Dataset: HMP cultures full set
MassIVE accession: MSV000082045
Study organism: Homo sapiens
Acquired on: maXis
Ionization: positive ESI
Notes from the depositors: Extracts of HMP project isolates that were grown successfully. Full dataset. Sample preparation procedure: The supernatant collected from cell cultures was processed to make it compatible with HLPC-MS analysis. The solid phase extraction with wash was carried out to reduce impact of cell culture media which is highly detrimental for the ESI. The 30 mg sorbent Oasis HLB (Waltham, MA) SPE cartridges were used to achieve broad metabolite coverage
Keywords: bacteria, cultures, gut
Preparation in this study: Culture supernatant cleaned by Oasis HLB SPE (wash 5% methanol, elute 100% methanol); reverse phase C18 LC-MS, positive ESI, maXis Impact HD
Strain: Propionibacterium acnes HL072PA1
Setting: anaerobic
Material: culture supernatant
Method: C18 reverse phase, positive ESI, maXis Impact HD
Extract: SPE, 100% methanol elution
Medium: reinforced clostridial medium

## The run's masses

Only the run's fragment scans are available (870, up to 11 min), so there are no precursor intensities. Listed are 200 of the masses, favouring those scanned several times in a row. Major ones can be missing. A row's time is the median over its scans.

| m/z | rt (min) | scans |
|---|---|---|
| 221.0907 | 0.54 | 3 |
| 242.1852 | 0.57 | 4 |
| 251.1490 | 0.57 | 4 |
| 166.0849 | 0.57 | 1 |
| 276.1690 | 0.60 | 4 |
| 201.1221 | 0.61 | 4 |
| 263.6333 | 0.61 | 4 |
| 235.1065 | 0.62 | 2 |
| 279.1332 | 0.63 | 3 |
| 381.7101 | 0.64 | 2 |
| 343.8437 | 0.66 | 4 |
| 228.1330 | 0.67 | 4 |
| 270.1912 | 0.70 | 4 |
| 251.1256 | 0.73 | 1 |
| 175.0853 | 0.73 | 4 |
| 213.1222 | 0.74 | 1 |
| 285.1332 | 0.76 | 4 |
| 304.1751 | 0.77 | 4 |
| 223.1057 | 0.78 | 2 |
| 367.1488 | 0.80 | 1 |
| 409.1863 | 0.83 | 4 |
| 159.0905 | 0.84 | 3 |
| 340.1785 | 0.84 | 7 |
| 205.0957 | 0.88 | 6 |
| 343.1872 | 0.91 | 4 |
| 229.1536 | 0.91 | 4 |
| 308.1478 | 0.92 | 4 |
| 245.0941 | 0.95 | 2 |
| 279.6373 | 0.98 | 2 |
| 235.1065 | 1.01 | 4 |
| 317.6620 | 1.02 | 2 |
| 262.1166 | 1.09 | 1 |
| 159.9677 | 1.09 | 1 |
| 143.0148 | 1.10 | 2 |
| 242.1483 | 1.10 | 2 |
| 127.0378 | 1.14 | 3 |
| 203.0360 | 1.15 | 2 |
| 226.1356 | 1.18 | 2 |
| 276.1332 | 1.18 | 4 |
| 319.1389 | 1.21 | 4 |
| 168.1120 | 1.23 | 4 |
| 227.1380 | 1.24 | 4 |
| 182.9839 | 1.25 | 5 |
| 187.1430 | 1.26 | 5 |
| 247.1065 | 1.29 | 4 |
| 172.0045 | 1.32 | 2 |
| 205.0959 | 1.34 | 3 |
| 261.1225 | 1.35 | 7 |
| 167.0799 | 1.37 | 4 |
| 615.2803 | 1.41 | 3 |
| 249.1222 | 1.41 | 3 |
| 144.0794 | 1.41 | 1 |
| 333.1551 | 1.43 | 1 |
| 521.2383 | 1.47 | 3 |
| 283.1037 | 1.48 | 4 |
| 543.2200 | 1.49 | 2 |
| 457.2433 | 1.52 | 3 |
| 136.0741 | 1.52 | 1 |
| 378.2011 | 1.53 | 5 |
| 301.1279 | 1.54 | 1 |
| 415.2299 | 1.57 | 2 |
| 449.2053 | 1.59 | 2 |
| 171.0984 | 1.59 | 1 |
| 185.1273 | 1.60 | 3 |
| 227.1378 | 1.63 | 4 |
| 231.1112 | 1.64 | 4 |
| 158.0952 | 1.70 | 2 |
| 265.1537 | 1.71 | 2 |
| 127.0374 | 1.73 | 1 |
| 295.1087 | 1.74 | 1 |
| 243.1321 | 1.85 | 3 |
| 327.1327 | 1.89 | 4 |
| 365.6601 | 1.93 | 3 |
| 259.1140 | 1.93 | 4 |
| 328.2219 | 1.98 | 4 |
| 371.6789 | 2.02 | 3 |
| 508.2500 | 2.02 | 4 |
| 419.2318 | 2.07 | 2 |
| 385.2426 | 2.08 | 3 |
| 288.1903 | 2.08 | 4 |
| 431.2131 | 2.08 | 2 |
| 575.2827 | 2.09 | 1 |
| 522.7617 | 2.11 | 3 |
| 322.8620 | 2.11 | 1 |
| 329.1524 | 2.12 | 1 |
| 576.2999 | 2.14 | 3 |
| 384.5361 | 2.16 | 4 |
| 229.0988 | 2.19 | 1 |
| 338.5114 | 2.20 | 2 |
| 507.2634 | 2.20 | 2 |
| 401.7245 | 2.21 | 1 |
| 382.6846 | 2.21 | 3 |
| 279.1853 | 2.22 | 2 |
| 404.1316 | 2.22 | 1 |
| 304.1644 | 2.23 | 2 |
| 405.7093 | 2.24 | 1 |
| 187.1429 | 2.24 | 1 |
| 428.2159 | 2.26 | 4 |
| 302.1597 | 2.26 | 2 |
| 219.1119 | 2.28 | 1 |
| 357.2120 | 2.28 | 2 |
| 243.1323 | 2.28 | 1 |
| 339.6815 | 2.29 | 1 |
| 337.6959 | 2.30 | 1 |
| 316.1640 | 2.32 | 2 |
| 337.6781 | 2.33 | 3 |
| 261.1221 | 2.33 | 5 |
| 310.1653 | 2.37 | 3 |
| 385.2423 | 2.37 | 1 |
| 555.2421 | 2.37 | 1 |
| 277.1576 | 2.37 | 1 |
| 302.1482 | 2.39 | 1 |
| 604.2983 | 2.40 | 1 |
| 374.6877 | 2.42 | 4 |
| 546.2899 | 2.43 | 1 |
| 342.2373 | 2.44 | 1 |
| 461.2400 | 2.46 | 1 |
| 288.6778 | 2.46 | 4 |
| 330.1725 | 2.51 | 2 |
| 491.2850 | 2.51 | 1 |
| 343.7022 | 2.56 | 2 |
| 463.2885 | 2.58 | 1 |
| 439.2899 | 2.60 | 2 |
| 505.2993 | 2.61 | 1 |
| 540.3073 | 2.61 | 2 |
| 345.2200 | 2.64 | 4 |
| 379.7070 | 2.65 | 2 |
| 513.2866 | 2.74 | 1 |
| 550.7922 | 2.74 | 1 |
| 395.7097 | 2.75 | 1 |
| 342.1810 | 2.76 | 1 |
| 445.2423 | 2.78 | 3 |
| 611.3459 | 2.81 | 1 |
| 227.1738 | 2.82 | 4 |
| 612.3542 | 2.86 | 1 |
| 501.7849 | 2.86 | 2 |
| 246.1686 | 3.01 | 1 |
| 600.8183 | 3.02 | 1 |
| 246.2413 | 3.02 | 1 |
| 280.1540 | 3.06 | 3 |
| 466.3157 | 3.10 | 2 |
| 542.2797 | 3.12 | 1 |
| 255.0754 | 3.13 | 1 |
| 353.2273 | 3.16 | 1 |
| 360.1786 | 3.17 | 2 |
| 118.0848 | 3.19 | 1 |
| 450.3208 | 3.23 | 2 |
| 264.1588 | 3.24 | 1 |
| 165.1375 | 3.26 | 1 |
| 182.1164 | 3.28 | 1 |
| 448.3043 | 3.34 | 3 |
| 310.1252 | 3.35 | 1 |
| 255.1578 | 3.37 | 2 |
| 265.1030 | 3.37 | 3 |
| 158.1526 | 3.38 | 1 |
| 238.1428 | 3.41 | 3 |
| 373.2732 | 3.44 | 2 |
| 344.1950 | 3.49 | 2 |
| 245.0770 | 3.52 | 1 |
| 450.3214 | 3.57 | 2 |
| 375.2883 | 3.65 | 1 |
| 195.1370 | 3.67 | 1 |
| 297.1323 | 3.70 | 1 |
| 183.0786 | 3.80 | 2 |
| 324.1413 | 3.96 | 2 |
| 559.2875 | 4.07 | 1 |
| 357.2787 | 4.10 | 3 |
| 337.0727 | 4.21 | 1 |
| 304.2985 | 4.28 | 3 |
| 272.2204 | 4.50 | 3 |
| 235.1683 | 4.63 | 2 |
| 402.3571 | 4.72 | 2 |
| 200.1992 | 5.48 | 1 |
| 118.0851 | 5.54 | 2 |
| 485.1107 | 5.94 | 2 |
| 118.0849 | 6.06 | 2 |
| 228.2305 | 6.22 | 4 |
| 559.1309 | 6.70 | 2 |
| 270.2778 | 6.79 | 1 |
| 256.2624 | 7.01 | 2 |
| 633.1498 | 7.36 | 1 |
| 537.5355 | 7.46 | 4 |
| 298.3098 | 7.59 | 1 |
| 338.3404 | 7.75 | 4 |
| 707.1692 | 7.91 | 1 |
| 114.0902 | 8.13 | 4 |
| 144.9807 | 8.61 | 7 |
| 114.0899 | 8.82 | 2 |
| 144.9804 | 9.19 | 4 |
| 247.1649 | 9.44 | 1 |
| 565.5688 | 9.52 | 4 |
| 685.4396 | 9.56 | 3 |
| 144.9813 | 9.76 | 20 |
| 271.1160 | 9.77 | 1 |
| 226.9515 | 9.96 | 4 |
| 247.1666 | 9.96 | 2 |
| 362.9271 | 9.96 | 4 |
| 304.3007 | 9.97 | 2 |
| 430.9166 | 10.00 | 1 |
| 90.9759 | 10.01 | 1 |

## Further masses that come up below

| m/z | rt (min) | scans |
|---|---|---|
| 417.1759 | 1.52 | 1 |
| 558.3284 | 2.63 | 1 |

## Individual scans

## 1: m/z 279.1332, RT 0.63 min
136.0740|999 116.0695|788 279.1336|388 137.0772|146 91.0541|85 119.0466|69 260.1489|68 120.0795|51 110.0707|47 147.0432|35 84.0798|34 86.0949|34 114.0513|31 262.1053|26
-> [M+H]+ of tyrosyl-proline (C14H18N2O4); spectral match. NC(Cc1ccc(O)cc1)C(=O)N1CCCC1C(=O)O.
Peak assignments: 84.0798 C5H10N+; 86.0949 C5H12N+; 91.0541 C7H7+ benzyl/tropylium; 116.0695 C5H10NO2+; 147.0432 C9H7O2+; 262.1053 C14H16NO4+; 279.1336 C14H19N2O4+ (precursor)

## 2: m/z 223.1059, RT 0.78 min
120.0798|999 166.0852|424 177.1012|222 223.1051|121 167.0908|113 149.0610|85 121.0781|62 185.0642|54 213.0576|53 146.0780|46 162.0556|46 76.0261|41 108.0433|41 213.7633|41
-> Tentatively Glycyl-phenylalanine, NCC(=O)NC(Cc1ccccc1)C(=O)O or a related isomer (C11H14N2O3, [M+H]+). Class: Carboxylic acids and derivatives. A better scan would help confirm this.
Peak assignments: 108.0433 C6H6NO+; 162.0556 C9H8NO2+; 166.0852 C9H12NO2+; 177.1012 C10H13N2O+; 223.1051 C11H15N2O3+ (precursor)

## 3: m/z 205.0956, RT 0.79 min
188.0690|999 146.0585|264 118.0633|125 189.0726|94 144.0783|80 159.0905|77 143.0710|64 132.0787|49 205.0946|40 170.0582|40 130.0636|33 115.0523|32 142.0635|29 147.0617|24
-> Neutral formula C11H12N2O2 ([M+H]+); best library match Tryptophan, SMILES NC(Cc1c[nH]c2ccccc12)C(=O)O. Alternative with the same formula: O=C(O)CNCc1c[nH]c2ccccc12.
Peak assignments: 130.0636 C9H8N+; 142.0635 C10H8N+; 146.0585 C9H8NO+; 159.0905 C10H11N2+; 170.0582 C11H8NO+; 188.0690 C11H10NO2+; 205.0946 C11H13N2O2+ (precursor)

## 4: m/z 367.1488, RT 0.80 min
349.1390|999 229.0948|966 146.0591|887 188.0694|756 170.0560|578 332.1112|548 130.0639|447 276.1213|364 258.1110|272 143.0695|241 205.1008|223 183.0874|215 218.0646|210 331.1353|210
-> Likely 1-beta-D-Glucopyranosyl-L-tryptophan, NC(Cc1cn(C2OC(CO)C(O)C(O)C2O)c2ccccc12)C(=O)O or a close isomer (C17H22N2O7, [M+H]+).
Structure candidates for C17H22N2O7 [M+H]+, most likely first: 1-beta-D-Glucopyranosyl-L-tryptophan, NC(Cc1cn(C2OC(CO)C(O)C(O)C2O)c2ccccc12)C(=O)O: 0.10; Tryptophan 2-C-mannoside, NC(Cc1c(C2OC(CO)C(O)C(O)C2O)[nH]c2ccccc12)C(=O)O: 0.10; none of these: 0.80
Peak assignments: 130.0639 C9H8N+; 143.0695 C7H11O3+; 146.0591 C9H8NO+; 170.0560 C8H10O4+•; 183.0874 C9H13NO3+•; 188.0694 C11H10NO2+; 205.1008 C16H13+; 218.0646 C8H12NO6+; 229.0948 C13H13N2O2+; 258.1110 C15H16NO3+; 276.1213 C15H18NO4+; 332.1112 C17H18NO6+; 349.1390 C17H21N2O6+

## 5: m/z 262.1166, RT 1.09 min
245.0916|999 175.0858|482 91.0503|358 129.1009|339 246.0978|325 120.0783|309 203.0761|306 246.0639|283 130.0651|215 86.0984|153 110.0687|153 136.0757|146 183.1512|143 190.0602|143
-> Tentatively Glycyl-tryptophan, NCC(=O)NC(Cc1c[nH]c2ccccc12)C(=O)O or a related isomer (C13H15N3O3, [M+H]+). A better scan would help confirm this.
Peak assignments: 91.0503 C2H7N2O2+; 130.0651 C9H8N+; 136.0757 C8H10NO+; 175.0858 C10H11N2O+; 190.0602 C9H8N3O2+; 245.0916 C13H13N2O3+

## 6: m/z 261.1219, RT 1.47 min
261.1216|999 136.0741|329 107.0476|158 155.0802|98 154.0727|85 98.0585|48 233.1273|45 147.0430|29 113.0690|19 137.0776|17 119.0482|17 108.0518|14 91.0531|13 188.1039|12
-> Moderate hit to cyclo(tyrosyl-prolyl), O=C1C(Cc2ccc(O)cc2)N=C(O)C2CCCN12; C14H16N2O3 as [M+H]+. The formula is firmer than the structure. Class: Carboxylic acids and derivatives.
Peak assignments: 91.0531 C7H7+; 107.0476 C7H7O+; 119.0482 C8H7O+; 136.0741 C8H10NO+; 147.0430 C9H7O2+; 154.0727 C7H10N2O2+•; 155.0802 C7H11N2O2+; 233.1273 C13H17N2O2+; 261.1216 C14H17N2O3+ (precursor)

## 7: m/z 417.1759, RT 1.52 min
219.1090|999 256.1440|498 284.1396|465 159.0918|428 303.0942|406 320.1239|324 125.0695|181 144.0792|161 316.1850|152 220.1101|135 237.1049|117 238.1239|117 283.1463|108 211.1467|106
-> Tentatively O=C(O)CC(NC(=O)C(Cc1c[nH]c2ccccc12)NC(=O)C1CCCN1)C(=O)O or a related isomer (C20H24N4O6, [M+H]+).
Peak assignments: 125.0695 C6H9N2O+; 144.0792 C10H10N+; 159.0918 C10H11N2+; 211.1467 C16H19+; 219.1090 C7H15N4O4+; 256.1440 C15H18N3O+; 284.1396 C16H18N3O2+; 320.1239 C15H18N3O5+

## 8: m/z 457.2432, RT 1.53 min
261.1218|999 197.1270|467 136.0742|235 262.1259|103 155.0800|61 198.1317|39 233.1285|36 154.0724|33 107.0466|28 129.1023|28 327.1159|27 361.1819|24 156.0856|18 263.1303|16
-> Tentatively Mabetailiamide, CC(C)C1NC(=O)C2CCCN2C(=O)C(Cc2ccc(O)cc2)NC(=O)C2CCCN2C1=O or a related isomer (C24H32N4O5, [M+H]+). Class: Carboxylic acids and derivatives.
Peak assignments: 155.0800 C7H11N2O2+; 197.1270 C10H17N2O2+; 261.1218 C14H17N2O3+

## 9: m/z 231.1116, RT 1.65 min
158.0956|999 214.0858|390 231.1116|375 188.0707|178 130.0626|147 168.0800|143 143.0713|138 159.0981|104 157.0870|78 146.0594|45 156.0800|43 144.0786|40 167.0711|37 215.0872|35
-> C13H14N2O2, seen as [M+H]+. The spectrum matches Tetrahydroharman-3-carboxylic acid, CC1NC(C(=O)O)Cc2c1[nH]c1ccccc21 (MSI level 2). Isomers are not excluded.
Peak assignments: 143.0713 C10H9N+•; 146.0594 C9H8NO+; 158.0956 C11H12N+; 168.0800 C12H10N+; 188.0707 C11H10NO2+; 214.0858 C13H12NO2+; 231.1116 C13H15N2O2+ (precursor)

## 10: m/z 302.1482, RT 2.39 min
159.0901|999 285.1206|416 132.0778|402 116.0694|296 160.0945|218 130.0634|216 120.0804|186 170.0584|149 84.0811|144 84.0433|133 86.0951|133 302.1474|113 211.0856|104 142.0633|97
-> Likely trp-pro, NC(Cc1c[nH]c2ccccc12)C(=O)N1CCCC1C(=O)O or a close isomer (C16H19N3O3, [M+H]+). Class: Carboxylic acids and derivatives.
Peak assignments: 84.0433 C4H6NO+; 84.0811 C5H10N+; 86.0951 C5H12N+; 116.0694 C5H10NO2+; 159.0901 C10H11N2+; 170.0584 C11H8NO+; 211.0856 C13H11N2O+; 285.1206 C16H17N2O3+; 302.1474 C16H20N3O3+ (precursor)

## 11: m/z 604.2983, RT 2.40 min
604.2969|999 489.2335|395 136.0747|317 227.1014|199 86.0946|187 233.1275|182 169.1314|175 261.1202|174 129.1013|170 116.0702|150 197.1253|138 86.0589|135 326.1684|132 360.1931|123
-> Tentatively beta-casochemotide-1, CC(C)C(NC(=O)C1CCCN1C(=O)C(N)Cc1ccc(O)cc1)C(=O)NC(CCC(=O)O)C(=O)N1CCCC1C(=O)O or a related isomer (C29H41N5O9, [M+H]+). Class: Polypeptides.
Peak assignments: 86.0589 C4H8NO+; 116.0702 C5H10NO2+; 129.1013 C6H13N2O+; 136.0747 C8H10NO+; 197.1253 C5H17N4O4+; 227.1014 C10H15N2O4+; 233.1275 C13H17N2O2+; 489.2335 C24H33N4O7+; 604.2969 C29H42N5O9+ (precursor)

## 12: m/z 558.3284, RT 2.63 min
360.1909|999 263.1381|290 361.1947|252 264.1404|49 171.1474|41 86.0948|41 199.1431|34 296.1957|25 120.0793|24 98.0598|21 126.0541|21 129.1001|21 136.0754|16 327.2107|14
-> Likely CC(C)C(N)C(=O)NC(C(=O)N1CCCC1C(=O)N1CCCC1C(=O)NC(Cc1ccccc1)C(=O)O)C(C)C or a close isomer (C29H43N5O6, [M+H]+).
Peak assignments: 263.1381 C14H19N2O3+; 360.1909 C19H26N3O4+

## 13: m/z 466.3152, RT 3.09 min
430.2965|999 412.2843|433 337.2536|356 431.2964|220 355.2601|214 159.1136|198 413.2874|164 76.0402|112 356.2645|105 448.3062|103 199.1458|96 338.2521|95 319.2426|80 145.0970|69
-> Formula C26H43NO6, ion [M+H]+. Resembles glycohyocholic acid (CC(CCC(=O)NCC(=O)O)C1CCC2C3C(O)C(O)C4CC(O)CCC4(C)C3CCC12C) but not peak for peak; possibly an isomer. Compound class: Steroids and steroid derivatives.
Peak assignments: 76.0402 C2H6NO2+; 319.2426 C24H31+; 337.2536 C24H33O+; 338.2521 C16H36NO6+; 355.2601 C24H35O2+; 412.2843 C26H38NO3+; 430.2965 C26H40NO4+; 448.3062 C26H42NO5+

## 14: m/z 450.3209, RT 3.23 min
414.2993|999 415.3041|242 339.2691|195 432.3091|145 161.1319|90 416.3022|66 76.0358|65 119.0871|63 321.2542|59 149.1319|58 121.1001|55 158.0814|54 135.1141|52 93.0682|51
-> Tentative: Glycoursodeoxycholic acid (C26H43NO5, [M+H]+), CC(CCC(=O)NCC(=O)O)C1CCC2C3C(O)CC4CC(O)CCC4(C)C3CCC12C, or a close isomer. The isomer glycodeoxycholic acid (CC(CCC(=O)NCC(=O)O)C1CCC2C3CCC4CC(O)CCC4(C)C3CC(O)C12C) fits about as well.
Peak assignments: 121.1001 C9H13+; 158.0814 C7H12NO3+; 161.1319 C12H17+; 321.2542 C24H33+; 339.2691 C24H35O+; 414.2993 C26H40NO3+; 432.3091 C26H42NO4+

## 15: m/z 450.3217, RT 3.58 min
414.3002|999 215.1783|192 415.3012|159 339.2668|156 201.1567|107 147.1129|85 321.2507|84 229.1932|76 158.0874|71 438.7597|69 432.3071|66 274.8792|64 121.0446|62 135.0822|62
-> Tentatively glycodeoxycholic acid, CC(CCC(=O)NCC(=O)O)C1CCC2C3CCC4CC(O)CCC4(C)C3CC(O)C12C or a related isomer (C26H43NO5, [M+H]+). Class: Steroids and steroid derivatives.
Structure candidates for C26H43NO5 [M+H]+, most likely first: glycodeoxycholic acid, CC(CCC(=O)NCC(=O)O)C1CCC2C3CCC4CC(O)CCC4(C)C3CC(O)C12C: 0.34; Glycohyodeoxycholic acid, CC(CCC(=O)NCC(=O)O)C1CCC2C3CC(O)C4CC(O)CCC4(C)C3CCC12C: 0.03; none of these: 0.63
Peak assignments: 215.1783 C16H23+; 229.1932 C17H25+; 339.2668 C24H35O+; 414.3002 C26H40NO3+; 432.3071 C26H42NO4+

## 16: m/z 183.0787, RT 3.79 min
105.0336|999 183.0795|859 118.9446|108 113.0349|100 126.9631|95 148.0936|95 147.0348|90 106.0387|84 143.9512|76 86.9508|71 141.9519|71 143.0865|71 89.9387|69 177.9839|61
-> Tentatively Benzophenone, O=C(c1ccccc1)c1ccccc1 (C13H10O, [M+H]+). A better scan would help confirm this.
Structure candidates for C13H10O [M+H]+, most likely first: Benzophenone, O=C(c1ccccc1)c1ccccc1: 0.67; 1-phenylhepta-3,5-diyn-1-one, CC#CC#CCC(=O)c1ccccc1: 0.06; 2-cyclopenta-2,4-dien-1-ylidene-1-phenylethanone, O=C(C=C1C=CC=C1)c1ccccc1: 0.03; C=C1C=CC=C1C(=O)c1ccccc1 (in silico): 0.03; none of these: 0.21
Peak assignments: 105.0336 C7H5O+; 183.0795 C13H11O+ (precursor)

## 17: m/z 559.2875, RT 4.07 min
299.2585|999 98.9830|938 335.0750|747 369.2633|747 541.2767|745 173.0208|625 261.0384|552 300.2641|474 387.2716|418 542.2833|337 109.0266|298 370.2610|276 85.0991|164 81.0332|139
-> Likely the lipid LPI 15:0 (C24H47O12P, [M+H]+).
Peak assignments: 81.0332 C5H5O+; 98.9830 H4O4P+; 173.0208 C3H10O6P+; 261.0384 C13H9O6+; 299.2585 C18H35O3+; 335.0750 C9H20O11P+; 369.2633 C21H37O5+; 387.2716 C21H39O6+; 541.2767 C24H46O11P+

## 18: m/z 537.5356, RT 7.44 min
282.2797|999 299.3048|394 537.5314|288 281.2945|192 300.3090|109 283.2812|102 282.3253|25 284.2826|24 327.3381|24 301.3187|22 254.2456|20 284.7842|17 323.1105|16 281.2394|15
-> Tentatively N-[2-(hexadecanoylamino)ethyl]hexadecanamide, CCCCCCCCCCCCCCCC(=O)NCCNC(=O)CCCCCCCCCCCCCCC or a related isomer (C34H68N2O2, [M+H]+). Class: Fatty Acyls.
Peak assignments: 281.2945 C18H37N2+; 282.2797 C18H36NO+; 299.3048 C18H39N2O+; 537.5314 C34H69N2O2+ (precursor)

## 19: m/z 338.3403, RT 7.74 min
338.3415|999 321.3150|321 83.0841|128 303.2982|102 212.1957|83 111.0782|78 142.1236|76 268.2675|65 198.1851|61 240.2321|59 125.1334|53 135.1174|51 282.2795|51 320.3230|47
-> Likely the lipid FA 22:1 amide (C22H43NO, [M+H]+).
Peak assignments: 83.0841 C6H11+; 125.1334 C9H17+; 135.1174 C10H15+; 198.1851 C12H24NO+; 240.2321 C15H30NO+; 282.2795 C18H36NO+; 321.3150 C22H41O+; 338.3415 C22H44NO+ (precursor)

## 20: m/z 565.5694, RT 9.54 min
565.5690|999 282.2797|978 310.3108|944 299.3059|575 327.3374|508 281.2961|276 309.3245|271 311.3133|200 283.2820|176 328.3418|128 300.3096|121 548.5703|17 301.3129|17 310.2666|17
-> Likely N-[2-(hexadecanoylamino)ethyl]octadecanamide, CCCCCCCCCCCCCCCCCC(=O)NCCNC(=O)CCCCCCCCCCCCCCC or a close isomer (C36H72N2O2, [M+H]+). Class: Fatty Acyls.
Peak assignments: 281.2961 C18H37N2+; 282.2797 C18H36NO+; 299.3059 C18H39N2O+; 309.3245 C20H41N2+; 310.3108 C20H40NO+; 327.3374 C20H43N2O+; 565.5690 C36H73N2O2+ (precursor)

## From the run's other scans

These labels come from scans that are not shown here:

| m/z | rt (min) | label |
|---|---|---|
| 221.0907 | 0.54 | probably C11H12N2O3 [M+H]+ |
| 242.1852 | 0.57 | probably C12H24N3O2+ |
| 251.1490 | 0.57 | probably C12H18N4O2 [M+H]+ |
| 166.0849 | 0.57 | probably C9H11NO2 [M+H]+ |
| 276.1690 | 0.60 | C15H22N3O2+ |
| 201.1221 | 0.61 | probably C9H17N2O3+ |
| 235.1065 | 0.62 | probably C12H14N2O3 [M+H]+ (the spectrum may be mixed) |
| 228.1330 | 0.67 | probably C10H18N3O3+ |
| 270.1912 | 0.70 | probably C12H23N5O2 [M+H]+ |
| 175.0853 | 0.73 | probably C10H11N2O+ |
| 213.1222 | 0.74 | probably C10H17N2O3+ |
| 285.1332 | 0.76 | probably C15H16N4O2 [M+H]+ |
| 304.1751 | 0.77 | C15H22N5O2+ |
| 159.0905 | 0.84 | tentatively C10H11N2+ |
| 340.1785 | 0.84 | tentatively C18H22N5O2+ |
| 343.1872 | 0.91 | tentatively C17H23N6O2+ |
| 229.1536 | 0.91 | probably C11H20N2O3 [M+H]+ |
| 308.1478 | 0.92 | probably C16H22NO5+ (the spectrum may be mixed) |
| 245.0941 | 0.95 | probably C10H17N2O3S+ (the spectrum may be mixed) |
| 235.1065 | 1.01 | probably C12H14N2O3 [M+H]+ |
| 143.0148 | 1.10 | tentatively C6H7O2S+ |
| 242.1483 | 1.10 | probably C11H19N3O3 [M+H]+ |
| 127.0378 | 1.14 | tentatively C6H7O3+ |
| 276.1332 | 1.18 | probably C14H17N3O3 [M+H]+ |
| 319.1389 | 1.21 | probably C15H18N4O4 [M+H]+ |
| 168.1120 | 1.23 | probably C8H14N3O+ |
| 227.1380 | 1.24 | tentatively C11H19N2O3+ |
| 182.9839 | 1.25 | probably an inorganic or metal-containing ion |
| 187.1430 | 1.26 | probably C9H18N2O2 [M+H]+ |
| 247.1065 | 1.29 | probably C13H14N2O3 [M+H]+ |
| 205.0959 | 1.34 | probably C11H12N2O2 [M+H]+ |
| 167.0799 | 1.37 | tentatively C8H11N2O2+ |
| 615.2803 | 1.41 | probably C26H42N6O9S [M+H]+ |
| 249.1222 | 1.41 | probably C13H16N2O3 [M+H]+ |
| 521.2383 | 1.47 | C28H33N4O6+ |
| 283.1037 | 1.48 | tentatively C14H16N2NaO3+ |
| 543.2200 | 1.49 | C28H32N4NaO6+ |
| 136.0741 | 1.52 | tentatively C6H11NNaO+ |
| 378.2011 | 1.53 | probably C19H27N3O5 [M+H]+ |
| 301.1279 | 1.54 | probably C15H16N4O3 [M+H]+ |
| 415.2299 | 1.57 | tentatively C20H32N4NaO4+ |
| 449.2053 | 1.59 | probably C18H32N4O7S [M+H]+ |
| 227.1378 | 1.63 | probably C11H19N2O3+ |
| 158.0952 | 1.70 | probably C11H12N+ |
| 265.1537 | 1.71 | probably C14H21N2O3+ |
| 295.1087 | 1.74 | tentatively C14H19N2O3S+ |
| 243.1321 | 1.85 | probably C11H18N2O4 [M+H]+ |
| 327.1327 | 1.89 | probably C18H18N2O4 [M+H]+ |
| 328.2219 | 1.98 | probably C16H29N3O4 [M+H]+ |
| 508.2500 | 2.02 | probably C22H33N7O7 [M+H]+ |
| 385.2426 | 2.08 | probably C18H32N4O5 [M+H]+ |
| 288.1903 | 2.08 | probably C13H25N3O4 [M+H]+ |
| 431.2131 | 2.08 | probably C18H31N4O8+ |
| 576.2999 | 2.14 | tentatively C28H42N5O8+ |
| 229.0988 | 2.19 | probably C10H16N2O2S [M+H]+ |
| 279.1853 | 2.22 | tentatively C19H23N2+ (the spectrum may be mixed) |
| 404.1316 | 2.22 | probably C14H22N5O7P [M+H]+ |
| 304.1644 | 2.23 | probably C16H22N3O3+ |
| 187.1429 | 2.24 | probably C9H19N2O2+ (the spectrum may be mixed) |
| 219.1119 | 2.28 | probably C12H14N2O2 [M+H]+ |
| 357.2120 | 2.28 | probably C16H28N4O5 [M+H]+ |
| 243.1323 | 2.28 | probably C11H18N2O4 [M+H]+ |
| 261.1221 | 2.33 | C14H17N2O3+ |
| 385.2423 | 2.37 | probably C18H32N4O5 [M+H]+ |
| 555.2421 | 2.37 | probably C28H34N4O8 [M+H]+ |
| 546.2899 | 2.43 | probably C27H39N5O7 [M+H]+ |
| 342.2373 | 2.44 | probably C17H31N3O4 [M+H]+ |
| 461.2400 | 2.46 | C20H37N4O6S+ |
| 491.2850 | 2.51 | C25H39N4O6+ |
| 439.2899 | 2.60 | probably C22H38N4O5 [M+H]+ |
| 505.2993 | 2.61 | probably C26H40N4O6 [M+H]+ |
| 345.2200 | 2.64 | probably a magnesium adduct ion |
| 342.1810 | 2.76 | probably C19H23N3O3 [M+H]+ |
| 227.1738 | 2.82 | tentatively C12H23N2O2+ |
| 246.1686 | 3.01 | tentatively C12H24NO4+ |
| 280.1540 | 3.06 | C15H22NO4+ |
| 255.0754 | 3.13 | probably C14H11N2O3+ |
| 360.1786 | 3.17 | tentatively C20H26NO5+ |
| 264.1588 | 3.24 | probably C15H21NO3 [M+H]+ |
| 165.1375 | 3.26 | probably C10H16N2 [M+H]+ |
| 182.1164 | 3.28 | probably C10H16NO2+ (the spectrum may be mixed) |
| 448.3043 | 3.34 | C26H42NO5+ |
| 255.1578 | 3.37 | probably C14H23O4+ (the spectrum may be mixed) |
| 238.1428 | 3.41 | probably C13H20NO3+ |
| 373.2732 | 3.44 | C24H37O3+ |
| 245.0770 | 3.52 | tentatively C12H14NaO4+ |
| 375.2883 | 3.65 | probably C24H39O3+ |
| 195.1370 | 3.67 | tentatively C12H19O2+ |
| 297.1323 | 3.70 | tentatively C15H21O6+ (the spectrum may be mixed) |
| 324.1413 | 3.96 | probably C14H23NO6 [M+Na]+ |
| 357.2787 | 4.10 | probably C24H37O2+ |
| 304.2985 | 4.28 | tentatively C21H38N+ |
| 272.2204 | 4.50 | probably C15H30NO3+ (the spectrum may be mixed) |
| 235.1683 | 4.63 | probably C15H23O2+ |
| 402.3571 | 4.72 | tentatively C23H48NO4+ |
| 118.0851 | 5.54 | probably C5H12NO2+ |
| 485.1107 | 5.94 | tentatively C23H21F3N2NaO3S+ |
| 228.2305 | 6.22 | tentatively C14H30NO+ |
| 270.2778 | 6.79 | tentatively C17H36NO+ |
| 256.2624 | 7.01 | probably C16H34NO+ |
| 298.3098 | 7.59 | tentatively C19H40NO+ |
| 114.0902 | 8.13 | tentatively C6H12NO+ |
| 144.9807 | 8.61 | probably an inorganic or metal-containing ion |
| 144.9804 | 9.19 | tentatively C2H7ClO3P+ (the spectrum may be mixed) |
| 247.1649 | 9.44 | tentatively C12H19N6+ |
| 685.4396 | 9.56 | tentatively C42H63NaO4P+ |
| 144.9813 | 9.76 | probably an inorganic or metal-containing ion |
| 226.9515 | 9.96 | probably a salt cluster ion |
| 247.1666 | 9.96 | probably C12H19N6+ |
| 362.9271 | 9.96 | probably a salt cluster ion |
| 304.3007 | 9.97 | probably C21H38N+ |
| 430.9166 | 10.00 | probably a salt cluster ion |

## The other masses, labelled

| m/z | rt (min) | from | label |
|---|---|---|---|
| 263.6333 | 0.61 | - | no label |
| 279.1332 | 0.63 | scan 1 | putatively tyrosyl-proline, C14H18N2O4 [M+H]+ |
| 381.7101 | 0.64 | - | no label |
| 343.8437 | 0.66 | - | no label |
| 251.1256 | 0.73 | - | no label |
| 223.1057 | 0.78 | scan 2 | tentatively Glycyl-phenylalanine or an isomer, C11H14N2O3 [M+H]+ |
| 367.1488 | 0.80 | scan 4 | likely 1-beta-D-Glucopyranosyl-L-tryptophan or an isomer, C17H22N2O7 [M+H]+ |
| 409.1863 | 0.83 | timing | probably [2M+H]+ of the molecule that gives 205.0957 (putatively Tryptophan or an isomer) |
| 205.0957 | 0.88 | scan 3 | putatively Tryptophan or an isomer, C11H12N2O2 [M+H]+ |
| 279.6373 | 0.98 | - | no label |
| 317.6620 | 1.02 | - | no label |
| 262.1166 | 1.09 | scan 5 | tentatively Glycyl-tryptophan or an isomer, C13H15N3O3 [M+H]+ |
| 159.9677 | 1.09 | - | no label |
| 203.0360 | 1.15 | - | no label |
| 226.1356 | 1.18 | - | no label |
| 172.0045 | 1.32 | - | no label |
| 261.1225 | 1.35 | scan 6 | tentatively cyclo(tyrosyl-prolyl) or an isomer, C14H16N2O3 [M+H]+ |
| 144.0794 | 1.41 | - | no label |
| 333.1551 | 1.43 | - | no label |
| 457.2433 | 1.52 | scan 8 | tentatively Mabetailiamide or an isomer, C24H32N4O5 [M+H]+ |
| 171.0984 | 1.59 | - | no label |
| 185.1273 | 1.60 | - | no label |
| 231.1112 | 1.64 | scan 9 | putatively Tetrahydroharman-3-carboxylic acid, C13H14N2O2 [M+H]+ |
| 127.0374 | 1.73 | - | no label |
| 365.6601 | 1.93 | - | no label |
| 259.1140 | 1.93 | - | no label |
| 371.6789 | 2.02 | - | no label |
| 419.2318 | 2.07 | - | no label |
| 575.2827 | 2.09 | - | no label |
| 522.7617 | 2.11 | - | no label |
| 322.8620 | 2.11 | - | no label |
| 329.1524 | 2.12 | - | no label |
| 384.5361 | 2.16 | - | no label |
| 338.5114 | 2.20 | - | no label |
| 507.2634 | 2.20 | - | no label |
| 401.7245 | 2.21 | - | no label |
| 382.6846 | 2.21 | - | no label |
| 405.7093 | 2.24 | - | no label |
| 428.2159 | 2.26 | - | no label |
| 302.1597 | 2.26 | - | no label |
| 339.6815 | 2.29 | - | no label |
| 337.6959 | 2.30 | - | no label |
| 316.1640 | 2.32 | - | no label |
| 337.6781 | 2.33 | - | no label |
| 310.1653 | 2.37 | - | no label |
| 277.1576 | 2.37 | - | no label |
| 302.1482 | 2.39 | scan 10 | likely trp-pro or an isomer, C16H19N3O3 [M+H]+ |
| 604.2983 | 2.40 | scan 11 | tentatively beta-casochemotide-1 or an isomer, C29H41N5O9 [M+H]+ |
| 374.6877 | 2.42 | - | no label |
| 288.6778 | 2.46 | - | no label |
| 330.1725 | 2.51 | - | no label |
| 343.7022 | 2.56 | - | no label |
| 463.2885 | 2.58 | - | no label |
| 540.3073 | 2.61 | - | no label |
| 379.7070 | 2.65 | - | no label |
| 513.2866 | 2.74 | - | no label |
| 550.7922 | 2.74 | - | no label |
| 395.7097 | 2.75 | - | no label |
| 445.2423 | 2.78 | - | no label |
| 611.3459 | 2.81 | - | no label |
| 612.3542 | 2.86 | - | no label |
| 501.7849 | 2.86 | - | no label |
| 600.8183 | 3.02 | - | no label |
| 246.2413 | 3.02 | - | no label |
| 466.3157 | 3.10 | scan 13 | tentatively glycohyocholic acid or an isomer, C26H43NO6 [M+H]+ |
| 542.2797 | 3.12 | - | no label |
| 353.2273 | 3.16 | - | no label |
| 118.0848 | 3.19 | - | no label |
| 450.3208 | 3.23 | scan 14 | tentatively Glycoursodeoxycholic acid or an isomer, C26H43NO5 [M+H]+ |
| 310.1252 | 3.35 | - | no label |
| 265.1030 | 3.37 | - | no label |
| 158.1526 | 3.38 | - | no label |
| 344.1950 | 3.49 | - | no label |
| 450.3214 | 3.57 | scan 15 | tentatively glycodeoxycholic acid or an isomer, C26H43NO5 [M+H]+ |
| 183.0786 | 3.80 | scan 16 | tentatively Benzophenone, C13H10O [M+H]+, usually a lab contaminant |
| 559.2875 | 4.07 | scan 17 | likely LPI 15:0, C24H47O12P [M+H]+ |
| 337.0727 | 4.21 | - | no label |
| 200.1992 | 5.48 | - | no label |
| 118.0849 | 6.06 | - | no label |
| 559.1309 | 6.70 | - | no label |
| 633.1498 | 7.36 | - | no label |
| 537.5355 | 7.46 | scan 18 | tentatively N-[2-(hexadecanoylamino)ethyl]hexadecanamide or an isomer, C34H68N2O2 [M+H]+, usually a lab contaminant |
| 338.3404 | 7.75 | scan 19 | likely FA 22:1 amide, C22H43NO [M+H]+, usually a lab contaminant |
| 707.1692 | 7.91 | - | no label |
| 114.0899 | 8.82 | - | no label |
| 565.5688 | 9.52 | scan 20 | likely N-[2-(hexadecanoylamino)ethyl]octadecanamide or an isomer, C36H72N2O2 [M+H]+, usually a lab contaminant |
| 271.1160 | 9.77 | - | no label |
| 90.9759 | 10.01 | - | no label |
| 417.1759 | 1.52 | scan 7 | tentatively O=C(O)CC(NC(=O)C(Cc1c[nH]c2ccccc12)NC(=O)C1CCCN1)C(=O)O or an isomer, C20H24N4O6 [M+H]+ |
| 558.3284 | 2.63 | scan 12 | likely CC(C)C(N)C(=O)NC(C(=O)N1CCCC1C(=O)N1CCCC1C(=O)NC(Cc1ccccc1)C(=O)O)C(C)C or an isomer, C29H43N5O6 [M+H]+ |

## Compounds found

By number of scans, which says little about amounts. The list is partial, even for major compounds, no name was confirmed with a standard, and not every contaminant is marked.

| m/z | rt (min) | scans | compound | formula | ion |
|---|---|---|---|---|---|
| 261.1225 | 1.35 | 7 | tentatively cyclo(tyrosyl-prolyl) or an isomer | C14H16N2O3 | [M+H]+ |
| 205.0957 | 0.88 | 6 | putatively Tryptophan or an isomer | C11H12N2O2 | [M+H]+ |
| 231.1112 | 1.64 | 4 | putatively Tetrahydroharman-3-carboxylic acid | C13H14N2O2 | [M+H]+ |
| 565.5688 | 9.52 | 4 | likely N-[2-(hexadecanoylamino)ethyl]octadecanamide or an isomer, usually a lab contaminant | C36H72N2O2 | [M+H]+ |
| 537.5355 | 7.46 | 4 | tentatively N-[2-(hexadecanoylamino)ethyl]hexadecanamide or an isomer, usually a lab contaminant | C34H68N2O2 | [M+H]+ |
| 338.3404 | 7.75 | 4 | likely FA 22:1 amide, usually a lab contaminant | C22H43NO | [M+H]+ |
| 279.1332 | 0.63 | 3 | putatively tyrosyl-proline | C14H18N2O4 | [M+H]+ |
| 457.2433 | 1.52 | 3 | tentatively Mabetailiamide or an isomer | C24H32N4O5 | [M+H]+ |
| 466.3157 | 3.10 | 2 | tentatively glycohyocholic acid or an isomer | C26H43NO6 | [M+H]+ |
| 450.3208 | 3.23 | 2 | tentatively Glycoursodeoxycholic acid or an isomer | C26H43NO5 | [M+H]+ |
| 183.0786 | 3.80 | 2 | tentatively Benzophenone, usually a lab contaminant | C13H10O | [M+H]+ |
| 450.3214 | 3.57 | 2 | tentatively glycodeoxycholic acid or an isomer | C26H43NO5 | [M+H]+ |
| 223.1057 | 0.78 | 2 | tentatively Glycyl-phenylalanine or an isomer | C11H14N2O3 | [M+H]+ |
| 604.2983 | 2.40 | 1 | tentatively beta-casochemotide-1 or an isomer | C29H41N5O9 | [M+H]+ |
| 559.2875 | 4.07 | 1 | likely LPI 15:0 | C24H47O12P | [M+H]+ |
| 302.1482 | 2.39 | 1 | likely trp-pro or an isomer | C16H19N3O3 | [M+H]+ |
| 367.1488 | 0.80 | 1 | likely 1-beta-D-Glucopyranosyl-L-tryptophan or an isomer | C17H22N2O7 | [M+H]+ |
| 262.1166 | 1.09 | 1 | tentatively Glycyl-tryptophan or an isomer | C13H15N3O3 | [M+H]+ |
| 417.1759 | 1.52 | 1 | tentatively O=C(O)CC(NC(=O)C(Cc1c[nH]c2ccccc12)NC(=O)C1CCCN1)C(=O)O or an isomer | C20H24N4O6 | [M+H]+ |
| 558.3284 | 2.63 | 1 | likely CC(C)C(N)C(=O)NC(C(=O)N1CCCC1C(=O)N1CCCC1C(=O)NC(Cc1ccccc1)C(=O)O)C(C)C or an isomer | C29H43N5O6 | [M+H]+ |